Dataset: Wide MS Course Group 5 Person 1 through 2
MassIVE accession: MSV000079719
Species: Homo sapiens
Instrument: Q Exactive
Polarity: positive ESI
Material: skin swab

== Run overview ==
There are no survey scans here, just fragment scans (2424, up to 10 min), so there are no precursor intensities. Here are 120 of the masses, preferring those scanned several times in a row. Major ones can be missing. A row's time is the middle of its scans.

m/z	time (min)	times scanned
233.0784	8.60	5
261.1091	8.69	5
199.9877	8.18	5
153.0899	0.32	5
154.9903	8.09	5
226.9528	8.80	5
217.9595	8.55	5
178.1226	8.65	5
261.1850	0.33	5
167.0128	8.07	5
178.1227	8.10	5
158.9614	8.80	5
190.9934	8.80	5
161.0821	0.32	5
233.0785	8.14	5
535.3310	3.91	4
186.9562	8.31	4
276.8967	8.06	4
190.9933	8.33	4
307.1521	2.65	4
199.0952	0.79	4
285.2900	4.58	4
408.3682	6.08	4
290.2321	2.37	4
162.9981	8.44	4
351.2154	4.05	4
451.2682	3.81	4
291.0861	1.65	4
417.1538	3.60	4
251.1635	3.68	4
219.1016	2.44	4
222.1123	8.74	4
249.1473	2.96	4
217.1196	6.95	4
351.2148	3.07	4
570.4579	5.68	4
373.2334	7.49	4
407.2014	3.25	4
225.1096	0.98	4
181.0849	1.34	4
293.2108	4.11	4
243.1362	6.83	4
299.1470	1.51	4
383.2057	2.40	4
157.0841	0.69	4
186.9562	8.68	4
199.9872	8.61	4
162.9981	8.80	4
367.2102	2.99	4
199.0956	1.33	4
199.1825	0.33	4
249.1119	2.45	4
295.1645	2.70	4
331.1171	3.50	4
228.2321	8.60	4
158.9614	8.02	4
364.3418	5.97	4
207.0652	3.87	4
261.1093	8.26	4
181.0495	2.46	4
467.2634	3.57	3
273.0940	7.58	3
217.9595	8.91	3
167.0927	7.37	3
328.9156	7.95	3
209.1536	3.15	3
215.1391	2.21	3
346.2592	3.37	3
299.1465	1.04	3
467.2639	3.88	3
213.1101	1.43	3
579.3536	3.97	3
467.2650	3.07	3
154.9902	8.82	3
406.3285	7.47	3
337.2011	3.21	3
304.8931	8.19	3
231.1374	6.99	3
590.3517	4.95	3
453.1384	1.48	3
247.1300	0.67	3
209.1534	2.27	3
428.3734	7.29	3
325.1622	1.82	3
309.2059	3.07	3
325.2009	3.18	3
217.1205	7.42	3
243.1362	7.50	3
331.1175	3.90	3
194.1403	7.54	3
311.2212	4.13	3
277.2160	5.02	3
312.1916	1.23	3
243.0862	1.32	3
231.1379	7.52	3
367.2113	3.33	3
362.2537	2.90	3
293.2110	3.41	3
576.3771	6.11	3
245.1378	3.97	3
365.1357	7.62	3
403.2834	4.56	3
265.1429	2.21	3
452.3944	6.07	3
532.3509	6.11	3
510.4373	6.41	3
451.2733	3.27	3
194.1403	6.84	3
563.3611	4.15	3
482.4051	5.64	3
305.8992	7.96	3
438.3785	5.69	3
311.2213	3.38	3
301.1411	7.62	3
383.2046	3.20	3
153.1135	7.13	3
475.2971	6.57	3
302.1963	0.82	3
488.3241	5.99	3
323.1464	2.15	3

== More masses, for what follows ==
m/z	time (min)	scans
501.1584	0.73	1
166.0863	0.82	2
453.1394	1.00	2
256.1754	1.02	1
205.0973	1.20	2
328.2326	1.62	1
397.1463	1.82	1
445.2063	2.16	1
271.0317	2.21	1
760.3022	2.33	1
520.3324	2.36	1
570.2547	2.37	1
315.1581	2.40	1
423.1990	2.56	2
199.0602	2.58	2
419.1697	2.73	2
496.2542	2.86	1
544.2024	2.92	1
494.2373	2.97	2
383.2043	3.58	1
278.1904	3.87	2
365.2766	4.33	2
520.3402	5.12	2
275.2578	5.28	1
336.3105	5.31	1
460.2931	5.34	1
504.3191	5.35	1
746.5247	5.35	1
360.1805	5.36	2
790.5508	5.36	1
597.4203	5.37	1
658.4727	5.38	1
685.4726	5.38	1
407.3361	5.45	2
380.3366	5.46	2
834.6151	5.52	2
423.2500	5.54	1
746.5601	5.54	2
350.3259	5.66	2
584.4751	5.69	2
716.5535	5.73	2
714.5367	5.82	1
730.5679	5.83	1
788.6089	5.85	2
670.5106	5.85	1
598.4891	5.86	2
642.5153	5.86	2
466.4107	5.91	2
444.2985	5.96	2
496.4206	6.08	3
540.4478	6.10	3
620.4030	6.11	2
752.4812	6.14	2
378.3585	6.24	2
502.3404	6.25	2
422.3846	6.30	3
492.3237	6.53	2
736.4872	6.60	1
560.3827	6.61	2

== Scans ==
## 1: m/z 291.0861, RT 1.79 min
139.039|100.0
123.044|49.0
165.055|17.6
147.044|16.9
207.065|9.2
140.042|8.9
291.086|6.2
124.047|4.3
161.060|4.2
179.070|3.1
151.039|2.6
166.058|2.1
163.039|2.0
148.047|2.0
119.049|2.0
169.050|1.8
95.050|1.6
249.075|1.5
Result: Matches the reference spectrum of epicatechin. Formula C15H14O6, ion [M+H]+, structure Oc1cc(O)c2c(c1)OC(c1ccc(O)c(O)c1)C(O)C2. The isomer 3`,4,4`,5,7-Pentahydroxyflavan (Oc1cc(O)c2c(c1)OC(c1ccc(O)c(O)c1)CC2O) fits about as well. Compound class: Phenylpropanoids and polyketides > Flavonoids.
Peak assignments: m/z 95.050 C6H7O+; m/z 119.049 C8H7O+; m/z 123.044 C7H7O2+; m/z 139.039 C7H7O3+; m/z 147.044 C9H7O2+; m/z 151.039 C8H7O3+; m/z 161.060 C10H9O2+; m/z 163.039 C9H7O3+; m/z 165.055 C9H9O3+; m/z 169.050 C8H9O4+; m/z 179.070 C10H11O3+; m/z 207.065 C11H11O4+ (C4H4O2 lost); m/z 291.086 precursor

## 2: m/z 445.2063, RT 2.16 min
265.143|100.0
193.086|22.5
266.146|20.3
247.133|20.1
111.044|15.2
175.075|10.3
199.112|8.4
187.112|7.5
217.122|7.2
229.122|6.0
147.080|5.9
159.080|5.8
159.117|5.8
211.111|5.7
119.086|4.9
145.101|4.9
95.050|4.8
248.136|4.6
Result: C21H32O10, [M+H]+, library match (level 2). SMILES CC(C=CC1(O)C2(C)COC1(C)CC(OC1OC(CO)C(O)C(O)C1O)C2)=CC(=O)O Stereochemistry is not determined. Belongs to Lipids and lipid-like molecules / Prenol lipids.
Peak assignments: m/z 95.050 C6H7O+; m/z 111.044 C6H7O2+; m/z 119.086 C9H11+; m/z 145.101 C11H13+; m/z 147.080 C10H11O+; m/z 159.080 C11H11O+; m/z 159.117 C12H15+; m/z 175.075 C11H11O2+; m/z 187.112 C13H15O+; m/z 193.086 C11H13O3+; m/z 199.112 C14H15O+; m/z 211.111 C15H15O+; m/z 217.122 C14H17O2+; m/z 229.122 C15H17O2+; m/z 247.133 C15H19O3+; m/z 265.143 C15H21O4+

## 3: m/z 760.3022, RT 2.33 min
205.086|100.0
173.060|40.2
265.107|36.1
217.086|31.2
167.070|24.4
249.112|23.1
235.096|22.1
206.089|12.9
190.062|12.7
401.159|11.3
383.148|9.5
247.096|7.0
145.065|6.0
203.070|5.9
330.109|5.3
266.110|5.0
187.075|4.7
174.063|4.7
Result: [M+NH4]+ of Eleutheroside E (C34H46O18); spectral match. COc1cc(C2OCC3C(c4cc(OC)c(OC5OC(CO)C(O)C(O)C5O)c(OC)c4)OCC23)cc(OC)c1OC1OC(CO)C(O)C(O)C1O Regioisomers cannot be ruled out by MS2. Class: Lignan glycosides.
Peak assignments: m/z 145.065 C10H9O+; m/z 167.070 C9H11O3+; m/z 173.060 C11H9O2+; m/z 187.075 C12H11O2+; m/z 190.062 C11H10O3+•; m/z 203.070 C12H11O3+; m/z 205.086 C12H13O3+; m/z 217.086 C13H13O3+; m/z 235.096 C13H15O4+; m/z 247.096 C14H15O4+; m/z 265.107 C14H17O5+; m/z 383.148 C22H23O6+; m/z 401.159 C22H25O7+

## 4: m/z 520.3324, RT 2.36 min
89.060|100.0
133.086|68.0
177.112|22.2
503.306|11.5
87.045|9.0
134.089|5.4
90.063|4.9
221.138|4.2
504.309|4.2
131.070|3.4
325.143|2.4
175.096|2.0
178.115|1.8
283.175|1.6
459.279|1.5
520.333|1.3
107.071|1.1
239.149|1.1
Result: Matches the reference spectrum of undecaethylene glycol. Formula C22H46O12, ion [M+NH4]+, structure C(COCCOCCOCCOCCOCCO)OCCOCCOCCOCCOCCO. (Organic oxygen compounds / Organooxygen compounds).
Peak assignments: m/z 87.045 C4H7O2+; m/z 89.060 C4H9O2+ (piece *CCOCCO); m/z 131.070 C6H11O3+; m/z 133.086 C6H13O3+ (piece *CCOCCOCCO); m/z 175.096 C8H15O4+; m/z 177.112 C8H17O4+ (piece *CCOCCOCCOCCO); m/z 221.138 C10H21O5+ (piece *CCOCCOCCOCCOCCO); m/z 503.306 C22H47O12+ (NH3 lost); m/z 520.333 precursor

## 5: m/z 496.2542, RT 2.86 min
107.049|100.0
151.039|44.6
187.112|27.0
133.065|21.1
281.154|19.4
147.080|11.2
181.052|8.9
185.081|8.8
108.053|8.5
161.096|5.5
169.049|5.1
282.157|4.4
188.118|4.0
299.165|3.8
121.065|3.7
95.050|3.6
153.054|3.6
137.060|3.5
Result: [M+NH4]+ of C25H34O9; a weak lead is OCC1OC(OC(CCc2ccc(O)cc2)CC(O)CCc2ccc(O)cc2)C(O)C(O)C1O or something close to it. Confidence 0.51.
Peak assignments: m/z 107.049 C7H7O+; m/z 133.065 C9H9O+; m/z 147.080 C10H11O+; m/z 151.039 C8H7O3+; m/z 161.096 C11H13O+; m/z 169.049 C8H9O4+; m/z 185.081 C9H13O4+; m/z 187.112 C13H15O+

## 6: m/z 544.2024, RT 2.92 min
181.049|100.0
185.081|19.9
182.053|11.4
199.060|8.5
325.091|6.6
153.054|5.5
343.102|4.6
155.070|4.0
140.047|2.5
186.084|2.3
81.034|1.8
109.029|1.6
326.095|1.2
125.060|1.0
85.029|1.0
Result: [M+NH4]+ of C24H30O13; a weak lead is COc1cc(C(=O)OCC2OC(Oc3cc(OC)c(OC)c(OC)c3)C(O)C(O)C2O)cc(OC)c1O or something close to it. Confidence 0.53. Class: Tannins.
Ranked candidates for C24H30O13 [M+NH4]+: COc1cc(C(=O)OCC2OC(Oc3cc(OC)c(OC)c(OC)c3)C(O)C(O)C2O)cc(OC)c1O 38%; not listed 62%
Peak assignments: m/z 153.054 C8H9O3+; m/z 181.049 C9H9O4+; m/z 185.081 C9H13O4+; m/z 199.060 C9H11O5+; m/z 325.091 C15H17O8+; m/z 343.102 C15H19O9+

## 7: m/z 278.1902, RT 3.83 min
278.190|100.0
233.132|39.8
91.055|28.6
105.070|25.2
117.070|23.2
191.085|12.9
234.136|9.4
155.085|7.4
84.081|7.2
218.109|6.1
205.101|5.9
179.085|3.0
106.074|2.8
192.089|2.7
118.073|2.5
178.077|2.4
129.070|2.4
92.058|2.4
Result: [M+H]+ of Amitriptyline (C20H23N); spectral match. c1ccc2c(c1)CCc1ccccc1C2=CCCN(C)C. (Dibenzocycloheptenes).
Peak assignments: m/z 84.081 C5H10N+; m/z 91.055 C7H7+ benzyl/tropylium; m/z 105.070 C8H9+; m/z 117.070 C9H9+; m/z 129.070 C10H9+; m/z 155.085 C12H11+; m/z 179.085 C14H11+ (C6H13N lost); m/z 191.085 C15H11+ (C5H13N lost); m/z 205.101 C16H13+ (piece *C=C1c2ccccc2CCc2ccccc21); m/z 218.109 C17H14+•; m/z 233.132 C18H17+ (C2H7N lost); m/z 278.190 precursor

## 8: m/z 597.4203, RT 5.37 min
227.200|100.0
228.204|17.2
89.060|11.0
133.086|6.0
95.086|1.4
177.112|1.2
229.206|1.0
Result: Likely CCCCCCCCCCCC(=O)OCCOCCOCCOCCOCCOCCOCCOCCOCCO or a close isomer (C30H60O11, [M+H]+). Confidence 0.70. Class: Fatty Acyls.
Peak assignments: m/z 89.060 C4H9O2+; m/z 133.086 C6H13O3+; m/z 227.200 C14H27O2+

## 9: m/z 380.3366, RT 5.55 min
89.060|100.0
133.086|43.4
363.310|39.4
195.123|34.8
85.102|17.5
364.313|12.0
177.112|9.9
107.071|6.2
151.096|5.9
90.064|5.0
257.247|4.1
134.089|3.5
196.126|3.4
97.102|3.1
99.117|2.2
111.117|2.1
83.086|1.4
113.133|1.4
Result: Likely 3,6,9,12-Tetraoxatetracosan-1-ol, CCCCCCCCCCCCOCCOCCOCCOCCO or a close isomer (C20H42O5, [M+NH4]+). Confidence 0.82. Class: Organooxygen compounds.
Peak assignments: m/z 85.102 C6H13+; m/z 107.071 C4H11O3+; m/z 151.096 C6H15O4+; m/z 195.123 C8H19O5+; m/z 363.310 C20H43O5+ (NH3 lost)

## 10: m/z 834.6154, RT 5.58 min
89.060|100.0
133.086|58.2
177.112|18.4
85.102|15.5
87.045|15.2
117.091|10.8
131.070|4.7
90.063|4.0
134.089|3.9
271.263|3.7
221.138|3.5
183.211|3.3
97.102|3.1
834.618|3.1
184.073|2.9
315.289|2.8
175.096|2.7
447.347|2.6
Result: [M+NH4]+ of C41H84O15; a weak lead is CCCCCCCCCCCCCOCCOCCOCCOCCOCCOCCOCCOCCOCCOCCOCCOCCOCCOCCO or something close to it. Confidence 0.51. Class: Organooxygen compounds.
Ranked candidates for C41H84O15 [M+NH4]+: CCCCCCCCCCCCCOCCOCCOCCOCCOCCOCCOCCOCCOCCOCCOCCOCCOCCOCCO 37%; CC(C)CCCCCCCCCCOCCOCCOCCOCCOCCOCCOCCOCCOCCOCCOCCOCCOCCOCCO 5%; not listed 58%
Peak assignments: m/z 85.102 C6H13+; m/z 87.045 C4H7O2+; m/z 89.060 C4H9O2+; m/z 117.091 C6H13O2+; m/z 131.070 C6H11O3+; m/z 133.086 C6H13O3+; m/z 177.112 C8H17O4+; m/z 834.618 precursor

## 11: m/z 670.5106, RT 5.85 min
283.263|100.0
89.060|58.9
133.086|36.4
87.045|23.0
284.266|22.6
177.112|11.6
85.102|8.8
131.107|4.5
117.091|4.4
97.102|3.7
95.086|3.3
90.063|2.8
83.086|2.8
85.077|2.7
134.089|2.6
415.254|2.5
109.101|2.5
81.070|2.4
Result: Likely CCCCCCCCCCCCCCCC(=O)OCCOCCOCCOCCOCCOCCOCCOCCOCCO or a close isomer (C34H68O11, [M+NH4]+). Confidence 0.72. Class: Fatty Acyls.
Peak assignments: m/z 85.102 C6H13+; m/z 87.045 C4H7O2+; m/z 89.060 C4H9O2+; m/z 117.091 C6H13O2+; m/z 131.107 C7H15O2+; m/z 133.086 C6H13O3+; m/z 177.112 C8H17O4+; m/z 283.263 C18H35O2+

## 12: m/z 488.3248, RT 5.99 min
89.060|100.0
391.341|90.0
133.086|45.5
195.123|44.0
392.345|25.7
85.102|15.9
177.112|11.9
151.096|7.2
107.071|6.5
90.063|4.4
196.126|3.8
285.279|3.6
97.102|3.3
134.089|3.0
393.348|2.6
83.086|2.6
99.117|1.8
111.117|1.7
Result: Likely CCCCCCCCCCCCCCOCCOCCOCCOCCOS(=O)(=O)O or a close isomer (C22H46O8S, [M+NH4]+). Confidence 0.74. Class: Organic sulfuric acids and derivatives.
Peak assignments: m/z 85.102 C6H13+; m/z 89.060 C4H9O2+; m/z 107.071 C4H11O3+; m/z 133.086 C6H13O3+; m/z 151.096 C6H15O4+; m/z 177.112 C8H17O4+; m/z 195.123 C8H19O5+; m/z 391.341 C22H47O5+ (H3NO3S lost)

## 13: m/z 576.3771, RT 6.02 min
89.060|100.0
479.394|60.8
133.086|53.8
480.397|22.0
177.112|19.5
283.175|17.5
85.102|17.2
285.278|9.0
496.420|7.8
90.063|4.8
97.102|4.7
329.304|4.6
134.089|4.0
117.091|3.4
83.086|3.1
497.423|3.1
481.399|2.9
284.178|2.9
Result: [M+NH4]+ of C26H54O10S; a weak lead is CCCCCCCCCCCCCCOCCOCCOCCOCCOCCOCCOS(=O)(=O)O or something close to it. Confidence 0.54. Class: Organic sulfuric acids and derivatives.
Peak assignments: m/z 85.102 C6H13+; m/z 89.060 C4H9O2+; m/z 97.102 C7H13+; m/z 133.086 C6H13O3+; m/z 177.112 C8H17O4+; m/z 283.175 C12H27O7+; m/z 285.278 C18H37O2+; m/z 329.304 C20H41O3+; m/z 479.394 C26H55O7+ (H3NO3S lost)

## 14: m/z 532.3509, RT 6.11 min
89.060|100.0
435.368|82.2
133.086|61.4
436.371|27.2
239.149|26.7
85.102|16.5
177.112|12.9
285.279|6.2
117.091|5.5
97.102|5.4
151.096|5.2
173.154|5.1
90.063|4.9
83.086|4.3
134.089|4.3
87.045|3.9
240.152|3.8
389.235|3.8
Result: [M+NH4]+ of C24H50O9S; a weak lead is CCCCCCCCCCCCCCOCCOCCOCCOCCOCCOS(=O)(=O)O or something close to it. Confidence 0.59. Class: Organic sulfuric acids and derivatives.
Peak assignments: m/z 83.086 C6H11+; m/z 85.102 C6H13+; m/z 89.060 C4H9O2+; m/z 97.102 C7H13+; m/z 117.091 C6H13O2+; m/z 133.086 C6H13O3+; m/z 151.096 C6H15O4+; m/z 173.154 C10H21O2+; m/z 177.112 C8H17O4+; m/z 239.149 C10H23O6+; m/z 285.279 C18H37O2+; m/z 435.368 C24H51O6+ (H3NO3S lost)

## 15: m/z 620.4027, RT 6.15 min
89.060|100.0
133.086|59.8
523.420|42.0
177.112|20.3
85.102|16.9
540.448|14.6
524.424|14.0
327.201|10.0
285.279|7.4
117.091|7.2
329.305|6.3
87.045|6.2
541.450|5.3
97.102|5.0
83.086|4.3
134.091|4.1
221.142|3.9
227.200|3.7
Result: Likely CCCCCCCCCCCCCCOCCOCCOCCOCCOCCOCCOCCOS(=O)(=O)O or a close isomer (C28H58O11S, [M+NH4]+). Confidence 0.71. Class: Organic sulfuric acids and derivatives.
Peak assignments: m/z 83.086 C6H11+; m/z 85.102 C6H13+; m/z 87.045 C4H7O2+; m/z 89.060 C4H9O2+; m/z 97.102 C7H13+; m/z 117.091 C6H13O2+; m/z 133.086 C6H13O3+; m/z 177.112 C8H17O4+; m/z 285.279 C18H37O2+; m/z 327.201 C14H31O8+; m/z 329.305 C20H41O3+; m/z 523.420 C28H59O8+ (H3NO3S lost)

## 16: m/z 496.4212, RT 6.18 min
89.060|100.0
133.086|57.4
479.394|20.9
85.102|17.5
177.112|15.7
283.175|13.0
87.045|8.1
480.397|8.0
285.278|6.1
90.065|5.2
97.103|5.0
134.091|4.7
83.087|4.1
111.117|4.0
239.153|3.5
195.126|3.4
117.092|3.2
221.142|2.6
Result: [M+NH4]+ of C26H54O7; a weak lead is 3,6,9,12,15,18-Hexaoxadotriacontan-1-ol, CCCCCCCCCCCCCCOCCOCCOCCOCCOCCOCCO or something close to it. Confidence 0.59. Class: Organooxygen compounds.
Peak assignments: m/z 85.102 C6H13+; m/z 87.045 C4H7O2+; m/z 283.175 C12H27O7+; m/z 479.394 C26H55O7+ (NH3 lost)

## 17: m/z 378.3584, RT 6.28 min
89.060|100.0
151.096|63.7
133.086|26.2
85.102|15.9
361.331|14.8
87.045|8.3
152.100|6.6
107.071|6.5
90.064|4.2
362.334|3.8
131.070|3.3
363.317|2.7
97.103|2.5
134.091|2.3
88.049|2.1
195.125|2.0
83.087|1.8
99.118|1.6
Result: [M+NH4]+ of C21H44O4; a weak lead is 2-[2-(2-pentadecoxyethoxy)ethoxy]ethanol, CCCCCCCCCCCCCCCOCCOCCOCCO or something close to it. Confidence 0.65. Class: Organooxygen compounds.
Peak assignments: m/z 85.102 C6H13+; m/z 87.045 C4H7O2+; m/z 107.071 C4H11O3+; m/z 151.096 C6H15O4+; m/z 361.331 C21H45O4+ (NH3 lost)

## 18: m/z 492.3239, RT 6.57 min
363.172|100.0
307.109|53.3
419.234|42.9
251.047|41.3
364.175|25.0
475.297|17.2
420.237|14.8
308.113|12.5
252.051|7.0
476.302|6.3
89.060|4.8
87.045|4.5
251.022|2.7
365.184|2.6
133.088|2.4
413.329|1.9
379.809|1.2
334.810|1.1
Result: Tentatively bis(2,4-ditert-butylphenyl) hydrogen phosphate, CC(C)(C)c1ccc(OP(=O)(O)Oc2ccc(C(C)(C)C)cc2C(C)(C)C)c(C(C)(C)C)c1 (C28H43O4P, [M+NH4]+). Confidence 0.63. Class: Organic phosphoric acids and derivatives.
Ranked candidates for C28H43O4P [M+NH4]+: bis(2,4-ditert-butylphenyl) hydrogen phosphate, CC(C)(C)c1ccc(OP(=O)(O)Oc2ccc(C(C)(C)C)cc2C(C)(C)C)c(C(C)(C)C)c1 63%; bis(2,6-ditert-butylphenyl) hydrogen phosphate, CC(C)(C)c1cccc(C(C)(C)C)c1OP(=O)(O)Oc1c(C(C)(C)C)cccc1C(C)(C)C 4%; bis(3,5-ditert-butylphenyl) hydrogen phosphate, CC(C)(C)c1cc(OP(=O)(O)Oc2cc(C(C)(C)C)cc(C(C)(C)C)c2)cc(C(C)(C)C)c1 3%; not listed 30%
Peak assignments: m/z 251.047 C12H12O4P+; m/z 307.109 C16H20O4P+; m/z 363.172 C20H28O4P+; m/z 419.234 C24H36O4P+ (C4H11N lost); m/z 475.297 C28H44O4P+ (NH3 lost)

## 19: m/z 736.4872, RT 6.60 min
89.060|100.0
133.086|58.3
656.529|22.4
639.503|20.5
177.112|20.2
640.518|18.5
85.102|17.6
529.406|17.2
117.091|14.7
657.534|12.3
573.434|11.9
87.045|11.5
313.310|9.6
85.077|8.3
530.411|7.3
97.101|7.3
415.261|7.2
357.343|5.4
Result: [M+NH4]+ of C34H70O13S; a weak lead is CCCCCCCCCCCCCCCCOCCOCCOCCOCCOCCOCCOCCOCCOCCOS(=O)(=O)O or something close to it. Confidence 0.56.
Peak assignments: m/z 85.102 C6H13+; m/z 87.045 C4H7O2+; m/z 89.060 C4H9O2+; m/z 97.101 C7H13+; m/z 117.091 C6H13O2+; m/z 133.086 C6H13O3+; m/z 177.112 C8H17O4+; m/z 313.310 C20H41O2+; m/z 639.503 C34H71O10+ (H3NO3S lost)

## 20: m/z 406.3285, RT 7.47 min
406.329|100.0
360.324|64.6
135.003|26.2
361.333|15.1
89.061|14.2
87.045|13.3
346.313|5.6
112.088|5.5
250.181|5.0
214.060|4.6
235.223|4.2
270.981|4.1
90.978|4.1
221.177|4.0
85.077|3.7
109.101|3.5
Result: [M+Na]+ of C23H45NO3; a weak lead is 4-hydroxy-1-octadecylpyrrolidine-2-carboxylic acid, CCCCCCCCCCCCCCCCCCN1CC(O)CC1C(=O)O or something close to it. Confidence 0.57.
Peak assignments: m/z 109.101 C8H13+; m/z 360.324 C22H43NNaO+ (CH2O2 lost); m/z 406.329 precursor

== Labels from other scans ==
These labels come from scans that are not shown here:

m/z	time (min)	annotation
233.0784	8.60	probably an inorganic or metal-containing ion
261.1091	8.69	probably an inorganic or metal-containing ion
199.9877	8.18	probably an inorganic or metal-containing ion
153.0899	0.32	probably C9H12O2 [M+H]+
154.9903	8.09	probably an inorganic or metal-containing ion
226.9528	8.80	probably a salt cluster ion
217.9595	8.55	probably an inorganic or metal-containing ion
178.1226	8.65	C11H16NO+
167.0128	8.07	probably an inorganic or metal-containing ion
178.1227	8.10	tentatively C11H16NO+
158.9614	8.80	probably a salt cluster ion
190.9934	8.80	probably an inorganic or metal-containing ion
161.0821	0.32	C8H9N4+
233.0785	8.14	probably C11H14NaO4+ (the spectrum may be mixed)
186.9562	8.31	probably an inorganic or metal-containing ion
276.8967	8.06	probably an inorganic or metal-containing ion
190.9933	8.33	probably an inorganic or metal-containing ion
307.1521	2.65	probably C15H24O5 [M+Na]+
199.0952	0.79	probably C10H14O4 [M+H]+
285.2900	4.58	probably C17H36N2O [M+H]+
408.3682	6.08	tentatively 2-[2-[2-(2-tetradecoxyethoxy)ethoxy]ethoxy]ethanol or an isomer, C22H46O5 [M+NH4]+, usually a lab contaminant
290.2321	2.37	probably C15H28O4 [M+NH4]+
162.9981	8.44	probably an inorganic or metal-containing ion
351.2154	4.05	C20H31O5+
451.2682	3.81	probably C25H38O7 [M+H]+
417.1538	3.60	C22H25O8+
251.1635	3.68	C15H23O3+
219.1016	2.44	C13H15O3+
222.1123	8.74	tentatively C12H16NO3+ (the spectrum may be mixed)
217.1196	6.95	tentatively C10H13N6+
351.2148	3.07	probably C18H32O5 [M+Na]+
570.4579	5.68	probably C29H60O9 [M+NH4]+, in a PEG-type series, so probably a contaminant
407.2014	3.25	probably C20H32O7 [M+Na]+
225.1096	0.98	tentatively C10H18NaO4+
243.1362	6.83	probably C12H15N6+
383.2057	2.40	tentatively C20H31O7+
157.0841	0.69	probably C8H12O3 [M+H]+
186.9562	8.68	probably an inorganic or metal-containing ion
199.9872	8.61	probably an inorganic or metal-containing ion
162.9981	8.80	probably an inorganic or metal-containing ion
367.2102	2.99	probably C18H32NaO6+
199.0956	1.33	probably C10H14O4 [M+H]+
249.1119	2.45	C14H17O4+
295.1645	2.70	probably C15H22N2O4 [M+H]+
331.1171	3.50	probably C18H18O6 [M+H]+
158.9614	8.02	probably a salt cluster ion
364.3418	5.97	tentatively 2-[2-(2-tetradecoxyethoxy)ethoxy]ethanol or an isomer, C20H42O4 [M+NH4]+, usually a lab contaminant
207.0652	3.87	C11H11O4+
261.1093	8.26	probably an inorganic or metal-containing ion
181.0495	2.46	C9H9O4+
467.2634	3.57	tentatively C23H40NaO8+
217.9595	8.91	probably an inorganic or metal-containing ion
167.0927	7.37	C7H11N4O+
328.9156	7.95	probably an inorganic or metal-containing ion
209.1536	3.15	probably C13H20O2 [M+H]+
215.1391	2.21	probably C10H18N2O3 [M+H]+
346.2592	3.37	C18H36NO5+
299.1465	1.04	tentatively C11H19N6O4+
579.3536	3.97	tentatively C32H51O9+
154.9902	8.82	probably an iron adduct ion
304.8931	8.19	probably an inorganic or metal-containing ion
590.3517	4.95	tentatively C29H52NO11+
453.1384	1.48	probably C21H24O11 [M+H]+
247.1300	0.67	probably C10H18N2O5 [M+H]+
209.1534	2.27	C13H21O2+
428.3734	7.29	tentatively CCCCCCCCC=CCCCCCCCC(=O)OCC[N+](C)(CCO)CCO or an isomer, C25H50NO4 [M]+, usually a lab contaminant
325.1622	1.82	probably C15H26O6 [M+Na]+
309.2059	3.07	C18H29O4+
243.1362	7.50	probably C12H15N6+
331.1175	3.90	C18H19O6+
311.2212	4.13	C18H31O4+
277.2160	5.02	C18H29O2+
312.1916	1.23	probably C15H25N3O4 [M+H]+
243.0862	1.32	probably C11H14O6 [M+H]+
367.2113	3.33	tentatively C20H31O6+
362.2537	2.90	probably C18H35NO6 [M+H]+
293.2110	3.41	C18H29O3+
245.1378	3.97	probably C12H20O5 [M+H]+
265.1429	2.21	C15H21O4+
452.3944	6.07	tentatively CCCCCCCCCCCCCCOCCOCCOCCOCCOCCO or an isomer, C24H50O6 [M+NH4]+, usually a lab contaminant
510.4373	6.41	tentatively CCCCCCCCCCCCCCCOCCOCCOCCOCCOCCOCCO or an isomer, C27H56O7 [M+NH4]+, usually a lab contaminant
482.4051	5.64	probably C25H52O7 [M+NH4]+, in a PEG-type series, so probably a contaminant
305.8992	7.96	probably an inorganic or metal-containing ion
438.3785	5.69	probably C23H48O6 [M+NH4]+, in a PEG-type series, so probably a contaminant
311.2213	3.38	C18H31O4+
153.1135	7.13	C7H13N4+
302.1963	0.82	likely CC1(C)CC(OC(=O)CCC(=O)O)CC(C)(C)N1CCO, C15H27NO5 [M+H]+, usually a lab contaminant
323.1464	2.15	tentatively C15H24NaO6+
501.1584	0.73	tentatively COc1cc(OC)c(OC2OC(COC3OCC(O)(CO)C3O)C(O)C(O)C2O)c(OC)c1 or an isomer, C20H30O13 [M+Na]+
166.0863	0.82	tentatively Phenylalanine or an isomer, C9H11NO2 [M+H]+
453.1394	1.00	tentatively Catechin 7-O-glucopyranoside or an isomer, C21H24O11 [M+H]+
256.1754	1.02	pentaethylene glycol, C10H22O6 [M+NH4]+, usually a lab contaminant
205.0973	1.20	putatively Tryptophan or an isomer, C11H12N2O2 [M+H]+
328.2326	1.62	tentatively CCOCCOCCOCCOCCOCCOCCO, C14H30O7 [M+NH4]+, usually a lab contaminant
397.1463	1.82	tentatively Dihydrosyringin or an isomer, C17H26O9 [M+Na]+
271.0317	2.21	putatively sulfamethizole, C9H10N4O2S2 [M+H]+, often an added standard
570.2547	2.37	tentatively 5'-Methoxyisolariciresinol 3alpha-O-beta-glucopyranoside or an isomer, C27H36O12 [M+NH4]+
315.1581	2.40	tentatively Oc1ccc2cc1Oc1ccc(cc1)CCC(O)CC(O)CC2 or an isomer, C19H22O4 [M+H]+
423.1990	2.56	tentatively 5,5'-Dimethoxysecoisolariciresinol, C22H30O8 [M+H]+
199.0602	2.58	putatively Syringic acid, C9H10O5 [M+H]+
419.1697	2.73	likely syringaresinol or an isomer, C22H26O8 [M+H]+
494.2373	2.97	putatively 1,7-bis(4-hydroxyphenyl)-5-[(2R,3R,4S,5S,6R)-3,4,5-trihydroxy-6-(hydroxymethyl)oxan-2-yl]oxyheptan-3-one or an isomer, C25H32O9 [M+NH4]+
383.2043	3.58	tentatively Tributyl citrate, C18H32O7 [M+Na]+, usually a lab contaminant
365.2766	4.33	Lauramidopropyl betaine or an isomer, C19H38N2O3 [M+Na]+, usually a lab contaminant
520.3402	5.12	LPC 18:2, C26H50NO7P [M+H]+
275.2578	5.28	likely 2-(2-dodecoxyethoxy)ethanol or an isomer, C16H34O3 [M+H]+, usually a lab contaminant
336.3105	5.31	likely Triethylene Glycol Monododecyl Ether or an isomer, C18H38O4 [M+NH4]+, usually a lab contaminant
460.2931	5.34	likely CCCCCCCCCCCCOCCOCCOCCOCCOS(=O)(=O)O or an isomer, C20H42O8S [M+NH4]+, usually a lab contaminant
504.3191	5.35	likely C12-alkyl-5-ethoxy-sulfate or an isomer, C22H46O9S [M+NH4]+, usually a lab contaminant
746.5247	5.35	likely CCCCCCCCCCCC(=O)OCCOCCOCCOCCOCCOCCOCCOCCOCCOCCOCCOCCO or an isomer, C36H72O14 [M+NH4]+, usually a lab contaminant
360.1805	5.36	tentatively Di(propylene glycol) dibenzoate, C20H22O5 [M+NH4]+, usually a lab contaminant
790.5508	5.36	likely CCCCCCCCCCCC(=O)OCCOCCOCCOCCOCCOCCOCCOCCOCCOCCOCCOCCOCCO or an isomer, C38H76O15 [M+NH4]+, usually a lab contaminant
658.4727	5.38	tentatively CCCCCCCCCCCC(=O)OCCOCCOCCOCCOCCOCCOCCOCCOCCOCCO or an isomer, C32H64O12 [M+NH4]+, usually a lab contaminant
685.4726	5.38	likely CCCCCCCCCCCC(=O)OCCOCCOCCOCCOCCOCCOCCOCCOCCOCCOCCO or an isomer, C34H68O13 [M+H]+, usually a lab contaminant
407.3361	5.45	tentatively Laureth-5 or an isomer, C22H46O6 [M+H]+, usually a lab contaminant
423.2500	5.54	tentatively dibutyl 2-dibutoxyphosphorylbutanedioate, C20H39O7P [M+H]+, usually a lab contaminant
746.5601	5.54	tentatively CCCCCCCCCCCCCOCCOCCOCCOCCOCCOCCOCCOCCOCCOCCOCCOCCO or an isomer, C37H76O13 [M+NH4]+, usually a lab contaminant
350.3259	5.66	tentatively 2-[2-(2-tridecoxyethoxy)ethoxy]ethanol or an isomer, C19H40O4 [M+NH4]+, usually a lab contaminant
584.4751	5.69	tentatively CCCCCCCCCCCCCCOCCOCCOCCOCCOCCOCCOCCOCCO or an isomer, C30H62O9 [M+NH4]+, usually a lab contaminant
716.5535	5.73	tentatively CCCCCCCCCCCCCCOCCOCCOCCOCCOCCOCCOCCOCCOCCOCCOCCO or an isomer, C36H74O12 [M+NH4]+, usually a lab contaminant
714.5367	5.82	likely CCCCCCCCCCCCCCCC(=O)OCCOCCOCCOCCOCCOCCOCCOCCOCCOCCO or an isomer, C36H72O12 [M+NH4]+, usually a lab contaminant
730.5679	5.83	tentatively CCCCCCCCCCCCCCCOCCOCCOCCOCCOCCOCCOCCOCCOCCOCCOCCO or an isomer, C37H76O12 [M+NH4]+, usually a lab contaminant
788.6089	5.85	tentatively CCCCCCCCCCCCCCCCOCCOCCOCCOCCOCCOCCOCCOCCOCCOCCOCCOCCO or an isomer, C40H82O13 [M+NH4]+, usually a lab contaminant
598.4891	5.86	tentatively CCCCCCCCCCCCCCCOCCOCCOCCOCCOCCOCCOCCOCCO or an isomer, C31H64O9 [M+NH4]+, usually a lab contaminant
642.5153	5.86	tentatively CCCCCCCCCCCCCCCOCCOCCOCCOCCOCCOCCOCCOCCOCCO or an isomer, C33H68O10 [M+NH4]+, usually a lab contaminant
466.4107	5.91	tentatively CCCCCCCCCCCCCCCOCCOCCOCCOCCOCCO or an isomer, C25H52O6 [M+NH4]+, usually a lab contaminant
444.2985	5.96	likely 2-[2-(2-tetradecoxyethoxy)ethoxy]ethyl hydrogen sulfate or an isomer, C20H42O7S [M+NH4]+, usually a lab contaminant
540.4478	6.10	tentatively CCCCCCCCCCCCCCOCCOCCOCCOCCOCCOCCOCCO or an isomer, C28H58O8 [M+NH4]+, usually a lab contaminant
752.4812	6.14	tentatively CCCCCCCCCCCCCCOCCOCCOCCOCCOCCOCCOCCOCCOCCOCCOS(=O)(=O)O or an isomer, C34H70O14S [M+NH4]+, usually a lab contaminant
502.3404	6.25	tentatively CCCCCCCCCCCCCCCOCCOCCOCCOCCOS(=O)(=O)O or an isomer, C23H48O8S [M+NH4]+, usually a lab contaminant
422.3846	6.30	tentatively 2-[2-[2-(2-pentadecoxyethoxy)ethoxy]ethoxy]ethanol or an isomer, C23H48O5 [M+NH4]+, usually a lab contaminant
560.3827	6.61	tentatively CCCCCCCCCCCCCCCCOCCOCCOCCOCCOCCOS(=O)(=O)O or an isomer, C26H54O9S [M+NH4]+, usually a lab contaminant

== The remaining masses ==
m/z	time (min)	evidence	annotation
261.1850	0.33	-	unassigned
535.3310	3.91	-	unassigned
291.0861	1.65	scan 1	putatively epicatechin or an isomer, C15H14O6 [M+H]+
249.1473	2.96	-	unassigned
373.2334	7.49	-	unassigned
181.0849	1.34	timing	probably [M+H-H2O]+ of the molecule that gives 199.0956 (C10H14O4)
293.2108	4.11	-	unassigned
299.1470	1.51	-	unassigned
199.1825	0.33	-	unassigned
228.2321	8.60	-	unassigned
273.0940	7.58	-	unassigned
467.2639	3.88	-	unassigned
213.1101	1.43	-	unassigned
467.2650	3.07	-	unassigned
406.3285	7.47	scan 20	tentatively 4-hydroxy-1-octadecylpyrrolidine-2-carboxylic acid or an isomer, C23H45NO3 [M+Na]+
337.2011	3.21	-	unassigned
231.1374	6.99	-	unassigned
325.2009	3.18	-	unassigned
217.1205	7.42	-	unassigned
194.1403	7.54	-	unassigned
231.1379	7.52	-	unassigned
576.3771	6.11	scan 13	tentatively CCCCCCCCCCCCCCOCCOCCOCCOCCOCCOCCOS(=O)(=O)O or an isomer, C26H54O10S [M+NH4]+, usually a lab contaminant
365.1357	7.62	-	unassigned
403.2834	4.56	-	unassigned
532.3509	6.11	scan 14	tentatively CCCCCCCCCCCCCCOCCOCCOCCOCCOCCOS(=O)(=O)O or an isomer, C24H50O9S [M+NH4]+, usually a lab contaminant
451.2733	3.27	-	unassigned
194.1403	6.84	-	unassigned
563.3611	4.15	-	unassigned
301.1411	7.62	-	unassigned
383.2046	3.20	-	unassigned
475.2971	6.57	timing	probably [M+H]+ of the molecule that gives 492.3237 (C28H43O4P), usually a lab contaminant
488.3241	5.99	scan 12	likely CCCCCCCCCCCCCCOCCOCCOCCOCCOS(=O)(=O)O or an isomer, C22H46O8S [M+NH4]+, usually a lab contaminant
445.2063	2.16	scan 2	putatively CC(C=CC1(O)C2(C)COC1(C)CC(OC1OC(CO)C(O)C(O)C1O)C2)=CC(=O)O or an isomer, C21H32O10 [M+H]+
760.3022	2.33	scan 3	putatively Eleutheroside E or an isomer, C34H46O18 [M+NH4]+
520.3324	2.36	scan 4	putatively undecaethylene glycol, C22H46O12 [M+NH4]+, usually a lab contaminant
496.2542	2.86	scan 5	tentatively OCC1OC(OC(CCc2ccc(O)cc2)CC(O)CCc2ccc(O)cc2)C(O)C(O)C1O or an isomer, C25H34O9 [M+NH4]+
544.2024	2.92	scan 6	tentatively COc1cc(C(=O)OCC2OC(Oc3cc(OC)c(OC)c(OC)c3)C(O)C(O)C2O)cc(OC)c1O or an isomer, C24H30O13 [M+NH4]+
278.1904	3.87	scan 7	putatively Amitriptyline, C20H23N [M+H]+
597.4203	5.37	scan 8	likely CCCCCCCCCCCC(=O)OCCOCCOCCOCCOCCOCCOCCOCCOCCO or an isomer, C30H60O11 [M+H]+, usually a lab contaminant
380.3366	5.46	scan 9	likely 3,6,9,12-Tetraoxatetracosan-1-ol or an isomer, C20H42O5 [M+NH4]+, usually a lab contaminant
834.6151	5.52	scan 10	tentatively CCCCCCCCCCCCCOCCOCCOCCOCCOCCOCCOCCOCCOCCOCCOCCOCCOCCOCCO or an isomer, C41H84O15 [M+NH4]+, usually a lab contaminant
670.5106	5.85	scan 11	likely CCCCCCCCCCCCCCCC(=O)OCCOCCOCCOCCOCCOCCOCCOCCOCCO or an isomer, C34H68O11 [M+NH4]+, usually a lab contaminant
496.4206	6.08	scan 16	tentatively 3,6,9,12,15,18-Hexaoxadotriacontan-1-ol or an isomer, C26H54O7 [M+NH4]+, usually a lab contaminant
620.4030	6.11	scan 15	likely CCCCCCCCCCCCCCOCCOCCOCCOCCOCCOCCOCCOS(=O)(=O)O or an isomer, C28H58O11S [M+NH4]+, usually a lab contaminant
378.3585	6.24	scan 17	tentatively 2-[2-(2-pentadecoxyethoxy)ethoxy]ethanol or an isomer, C21H44O4 [M+NH4]+, usually a lab contaminant
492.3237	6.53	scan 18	tentatively bis(2,4-ditert-butylphenyl) hydrogen phosphate, C28H43O4P [M+NH4]+, usually a lab contaminant
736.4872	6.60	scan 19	tentatively CCCCCCCCCCCCCCCCOCCOCCOCCOCCOCCOCCOCCOCCOCCOS(=O)(=O)O or an isomer, C34H70O13S [M+NH4]+, usually a lab contaminant

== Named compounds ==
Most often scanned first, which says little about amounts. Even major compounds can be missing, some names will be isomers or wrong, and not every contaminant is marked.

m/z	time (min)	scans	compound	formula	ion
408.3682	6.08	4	tentatively 2-[2-[2-(2-tetradecoxyethoxy)ethoxy]ethoxy]ethanol or an isomer, usually a lab contaminant	C22H46O5	[M+NH4]+
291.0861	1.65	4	putatively epicatechin or an isomer	C15H14O6	[M+H]+
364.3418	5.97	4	tentatively 2-[2-(2-tetradecoxyethoxy)ethoxy]ethanol or an isomer, usually a lab contaminant	C20H42O4	[M+NH4]+
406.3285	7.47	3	tentatively 4-hydroxy-1-octadecylpyrrolidine-2-carboxylic acid or an isomer	C23H45NO3	[M+Na]+
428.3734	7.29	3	tentatively CCCCCCCCC=CCCCCCCCC(=O)OCC[N+](C)(CCO)CCO or an isomer, usually a lab contaminant	C25H50NO4	[M]+
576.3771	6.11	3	tentatively CCCCCCCCCCCCCCOCCOCCOCCOCCOCCOCCOS(=O)(=O)O or an isomer, usually a lab contaminant	C26H54O10S	[M+NH4]+
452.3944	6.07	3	tentatively CCCCCCCCCCCCCCOCCOCCOCCOCCOCCO or an isomer, usually a lab contaminant	C24H50O6	[M+NH4]+
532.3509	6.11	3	tentatively CCCCCCCCCCCCCCOCCOCCOCCOCCOCCOS(=O)(=O)O or an isomer, usually a lab contaminant	C24H50O9S	[M+NH4]+
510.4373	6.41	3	tentatively CCCCCCCCCCCCCCCOCCOCCOCCOCCOCCOCCO or an isomer, usually a lab contaminant	C27H56O7	[M+NH4]+
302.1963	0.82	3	likely CC1(C)CC(OC(=O)CCC(=O)O)CC(C)(C)N1CCO, usually a lab contaminant	C15H27NO5	[M+H]+
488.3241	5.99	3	likely CCCCCCCCCCCCCCOCCOCCOCCOCCOS(=O)(=O)O or an isomer, usually a lab contaminant	C22H46O8S	[M+NH4]+
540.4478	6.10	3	tentatively CCCCCCCCCCCCCCOCCOCCOCCOCCOCCOCCOCCO or an isomer, usually a lab contaminant	C28H58O8	[M+NH4]+
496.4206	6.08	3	tentatively 3,6,9,12,15,18-Hexaoxadotriacontan-1-ol or an isomer, usually a lab contaminant	C26H54O7	[M+NH4]+
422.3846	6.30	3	tentatively 2-[2-[2-(2-pentadecoxyethoxy)ethoxy]ethoxy]ethanol or an isomer, usually a lab contaminant	C23H48O5	[M+NH4]+
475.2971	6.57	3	tentatively bis(2,4-ditert-butylphenyl) hydrogen phosphate, usually a lab contaminant	C28H43O4P	probably [M+H]+
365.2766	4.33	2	Lauramidopropyl betaine or an isomer, usually a lab contaminant	C19H38N2O3	[M+Na]+
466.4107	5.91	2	tentatively CCCCCCCCCCCCCCCOCCOCCOCCOCCOCCO or an isomer, usually a lab contaminant	C25H52O6	[M+NH4]+
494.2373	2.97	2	putatively 1,7-bis(4-hydroxyphenyl)-5-[(2R,3R,4S,5S,6R)-3,4,5-trihydroxy-6-(hydroxymethyl)oxan-2-yl]oxyheptan-3-one or an isomer	C25H32O9	[M+NH4]+
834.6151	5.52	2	tentatively CCCCCCCCCCCCCOCCOCCOCCOCCOCCOCCOCCOCCOCCOCCOCCOCCOCCOCCO or an isomer, usually a lab contaminant	C41H84O15	[M+NH4]+
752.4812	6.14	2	tentatively CCCCCCCCCCCCCCOCCOCCOCCOCCOCCOCCOCCOCCOCCOCCOS(=O)(=O)O or an isomer, usually a lab contaminant	C34H70O14S	[M+NH4]+
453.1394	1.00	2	tentatively Catechin 7-O-glucopyranoside or an isomer	C21H24O11	[M+H]+
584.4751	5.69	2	tentatively CCCCCCCCCCCCCCOCCOCCOCCOCCOCCOCCOCCOCCO or an isomer, usually a lab contaminant	C30H62O9	[M+NH4]+
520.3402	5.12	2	LPC 18:2	C26H50NO7P	[M+H]+
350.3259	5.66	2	tentatively 2-[2-(2-tridecoxyethoxy)ethoxy]ethanol or an isomer, usually a lab contaminant	C19H40O4	[M+NH4]+
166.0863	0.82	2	tentatively Phenylalanine or an isomer	C9H11NO2	[M+H]+
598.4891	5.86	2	tentatively CCCCCCCCCCCCCCCOCCOCCOCCOCCOCCOCCOCCOCCO or an isomer, usually a lab contaminant	C31H64O9	[M+NH4]+
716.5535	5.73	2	tentatively CCCCCCCCCCCCCCOCCOCCOCCOCCOCCOCCOCCOCCOCCOCCOCCO or an isomer, usually a lab contaminant	C36H74O12	[M+NH4]+
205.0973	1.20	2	putatively Tryptophan or an isomer	C11H12N2O2	[M+H]+
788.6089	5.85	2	tentatively CCCCCCCCCCCCCCCCOCCOCCOCCOCCOCCOCCOCCOCCOCCOCCOCCOCCO or an isomer, usually a lab contaminant	C40H82O13	[M+NH4]+
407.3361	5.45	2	tentatively Laureth-5 or an isomer, usually a lab contaminant	C22H46O6	[M+H]+
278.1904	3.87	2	putatively Amitriptyline	C20H23N	[M+H]+
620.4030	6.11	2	likely CCCCCCCCCCCCCCOCCOCCOCCOCCOCCOCCOCCOS(=O)(=O)O or an isomer, usually a lab contaminant	C28H58O11S	[M+NH4]+
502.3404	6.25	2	tentatively CCCCCCCCCCCCCCCOCCOCCOCCOCCOS(=O)(=O)O or an isomer, usually a lab contaminant	C23H48O8S	[M+NH4]+
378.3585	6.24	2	tentatively 2-[2-(2-pentadecoxyethoxy)ethoxy]ethanol or an isomer, usually a lab contaminant	C21H44O4	[M+NH4]+
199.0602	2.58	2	putatively Syringic acid	C9H10O5	[M+H]+
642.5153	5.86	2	tentatively CCCCCCCCCCCCCCCOCCOCCOCCOCCOCCOCCOCCOCCOCCO or an isomer, usually a lab contaminant	C33H68O10	[M+NH4]+
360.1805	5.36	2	tentatively Di(propylene glycol) dibenzoate, usually a lab contaminant	C20H22O5	[M+NH4]+
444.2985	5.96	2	likely 2-[2-(2-tetradecoxyethoxy)ethoxy]ethyl hydrogen sulfate or an isomer, usually a lab contaminant	C20H42O7S	[M+NH4]+
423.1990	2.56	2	tentatively 5,5'-Dimethoxysecoisolariciresinol	C22H30O8	[M+H]+
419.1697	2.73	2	likely syringaresinol or an isomer	C22H26O8	[M+H]+
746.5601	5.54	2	tentatively CCCCCCCCCCCCCOCCOCCOCCOCCOCCOCCOCCOCCOCCOCCOCCOCCO or an isomer, usually a lab contaminant	C37H76O13	[M+NH4]+
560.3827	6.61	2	tentatively CCCCCCCCCCCCCCCCOCCOCCOCCOCCOCCOS(=O)(=O)O or an isomer, usually a lab contaminant	C26H54O9S	[M+NH4]+
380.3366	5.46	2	likely 3,6,9,12-Tetraoxatetracosan-1-ol or an isomer, usually a lab contaminant	C20H42O5	[M+NH4]+
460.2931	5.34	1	likely CCCCCCCCCCCCOCCOCCOCCOCCOS(=O)(=O)O or an isomer, usually a lab contaminant	C20H42O8S	[M+NH4]+
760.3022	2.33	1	putatively Eleutheroside E or an isomer	C34H46O18	[M+NH4]+
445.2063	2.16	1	putatively CC(C=CC1(O)C2(C)COC1(C)CC(OC1OC(CO)C(O)C(O)C1O)C2)=CC(=O)O or an isomer	C21H32O10	[M+H]+
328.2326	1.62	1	tentatively CCOCCOCCOCCOCCOCCOCCO, usually a lab contaminant	C14H30O7	[M+NH4]+
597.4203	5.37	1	likely CCCCCCCCCCCC(=O)OCCOCCOCCOCCOCCOCCOCCOCCOCCO or an isomer, usually a lab contaminant	C30H60O11	[M+H]+
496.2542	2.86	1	tentatively OCC1OC(OC(CCc2ccc(O)cc2)CC(O)CCc2ccc(O)cc2)C(O)C(O)C1O or an isomer	C25H34O9	[M+NH4]+
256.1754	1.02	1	pentaethylene glycol, usually a lab contaminant	C10H22O6	[M+NH4]+
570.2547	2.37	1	tentatively 5'-Methoxyisolariciresinol 3alpha-O-beta-glucopyranoside or an isomer	C27H36O12	[M+NH4]+
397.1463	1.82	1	tentatively Dihydrosyringin or an isomer	C17H26O9	[M+Na]+
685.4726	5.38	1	likely CCCCCCCCCCCC(=O)OCCOCCOCCOCCOCCOCCOCCOCCOCCOCCOCCO or an isomer, usually a lab contaminant	C34H68O13	[M+H]+
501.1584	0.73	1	tentatively COc1cc(OC)c(OC2OC(COC3OCC(O)(CO)C3O)C(O)C(O)C2O)c(OC)c1 or an isomer	C20H30O13	[M+Na]+
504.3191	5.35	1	likely C12-alkyl-5-ethoxy-sulfate or an isomer, usually a lab contaminant	C22H46O9S	[M+NH4]+
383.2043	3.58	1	tentatively Tributyl citrate, usually a lab contaminant	C18H32O7	[M+Na]+
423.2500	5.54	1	tentatively dibutyl 2-dibutoxyphosphorylbutanedioate, usually a lab contaminant	C20H39O7P	[M+H]+
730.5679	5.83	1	tentatively CCCCCCCCCCCCCCCOCCOCCOCCOCCOCCOCCOCCOCCOCCOCCOCCO or an isomer, usually a lab contaminant	C37H76O12	[M+NH4]+
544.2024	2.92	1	tentatively COc1cc(C(=O)OCC2OC(Oc3cc(OC)c(OC)c(OC)c3)C(O)C(O)C2O)cc(OC)c1O or an isomer	C24H30O13	[M+NH4]+
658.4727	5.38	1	tentatively CCCCCCCCCCCC(=O)OCCOCCOCCOCCOCCOCCOCCOCCOCCOCCO or an isomer, usually a lab contaminant	C32H64O12	[M+NH4]+
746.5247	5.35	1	likely CCCCCCCCCCCC(=O)OCCOCCOCCOCCOCCOCCOCCOCCOCCOCCOCCOCCO or an isomer, usually a lab contaminant	C36H72O14	[M+NH4]+
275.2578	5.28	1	likely 2-(2-dodecoxyethoxy)ethanol or an isomer, usually a lab contaminant	C16H34O3	[M+H]+
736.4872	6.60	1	tentatively CCCCCCCCCCCCCCCCOCCOCCOCCOCCOCCOCCOCCOCCOCCOS(=O)(=O)O or an isomer, usually a lab contaminant	C34H70O13S	[M+NH4]+
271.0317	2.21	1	putatively sulfamethizole, often an added standard	C9H10N4O2S2	[M+H]+
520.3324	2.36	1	putatively undecaethylene glycol, usually a lab contaminant	C22H46O12	[M+NH4]+
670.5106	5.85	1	likely CCCCCCCCCCCCCCCC(=O)OCCOCCOCCOCCOCCOCCOCCOCCOCCO or an isomer, usually a lab contaminant	C34H68O11	[M+NH4]+
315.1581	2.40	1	tentatively Oc1ccc2cc1Oc1ccc(cc1)CCC(O)CC(O)CC2 or an isomer	C19H22O4	[M+H]+
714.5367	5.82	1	likely CCCCCCCCCCCCCCCC(=O)OCCOCCOCCOCCOCCOCCOCCOCCOCCOCCO or an isomer, usually a lab contaminant	C36H72O12	[M+NH4]+
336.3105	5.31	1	likely Triethylene Glycol Monododecyl Ether or an isomer, usually a lab contaminant	C18H38O4	[M+NH4]+
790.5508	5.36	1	likely CCCCCCCCCCCC(=O)OCCOCCOCCOCCOCCOCCOCCOCCOCCOCCOCCOCCOCCO or an isomer, usually a lab contaminant	C38H76O15	[M+NH4]+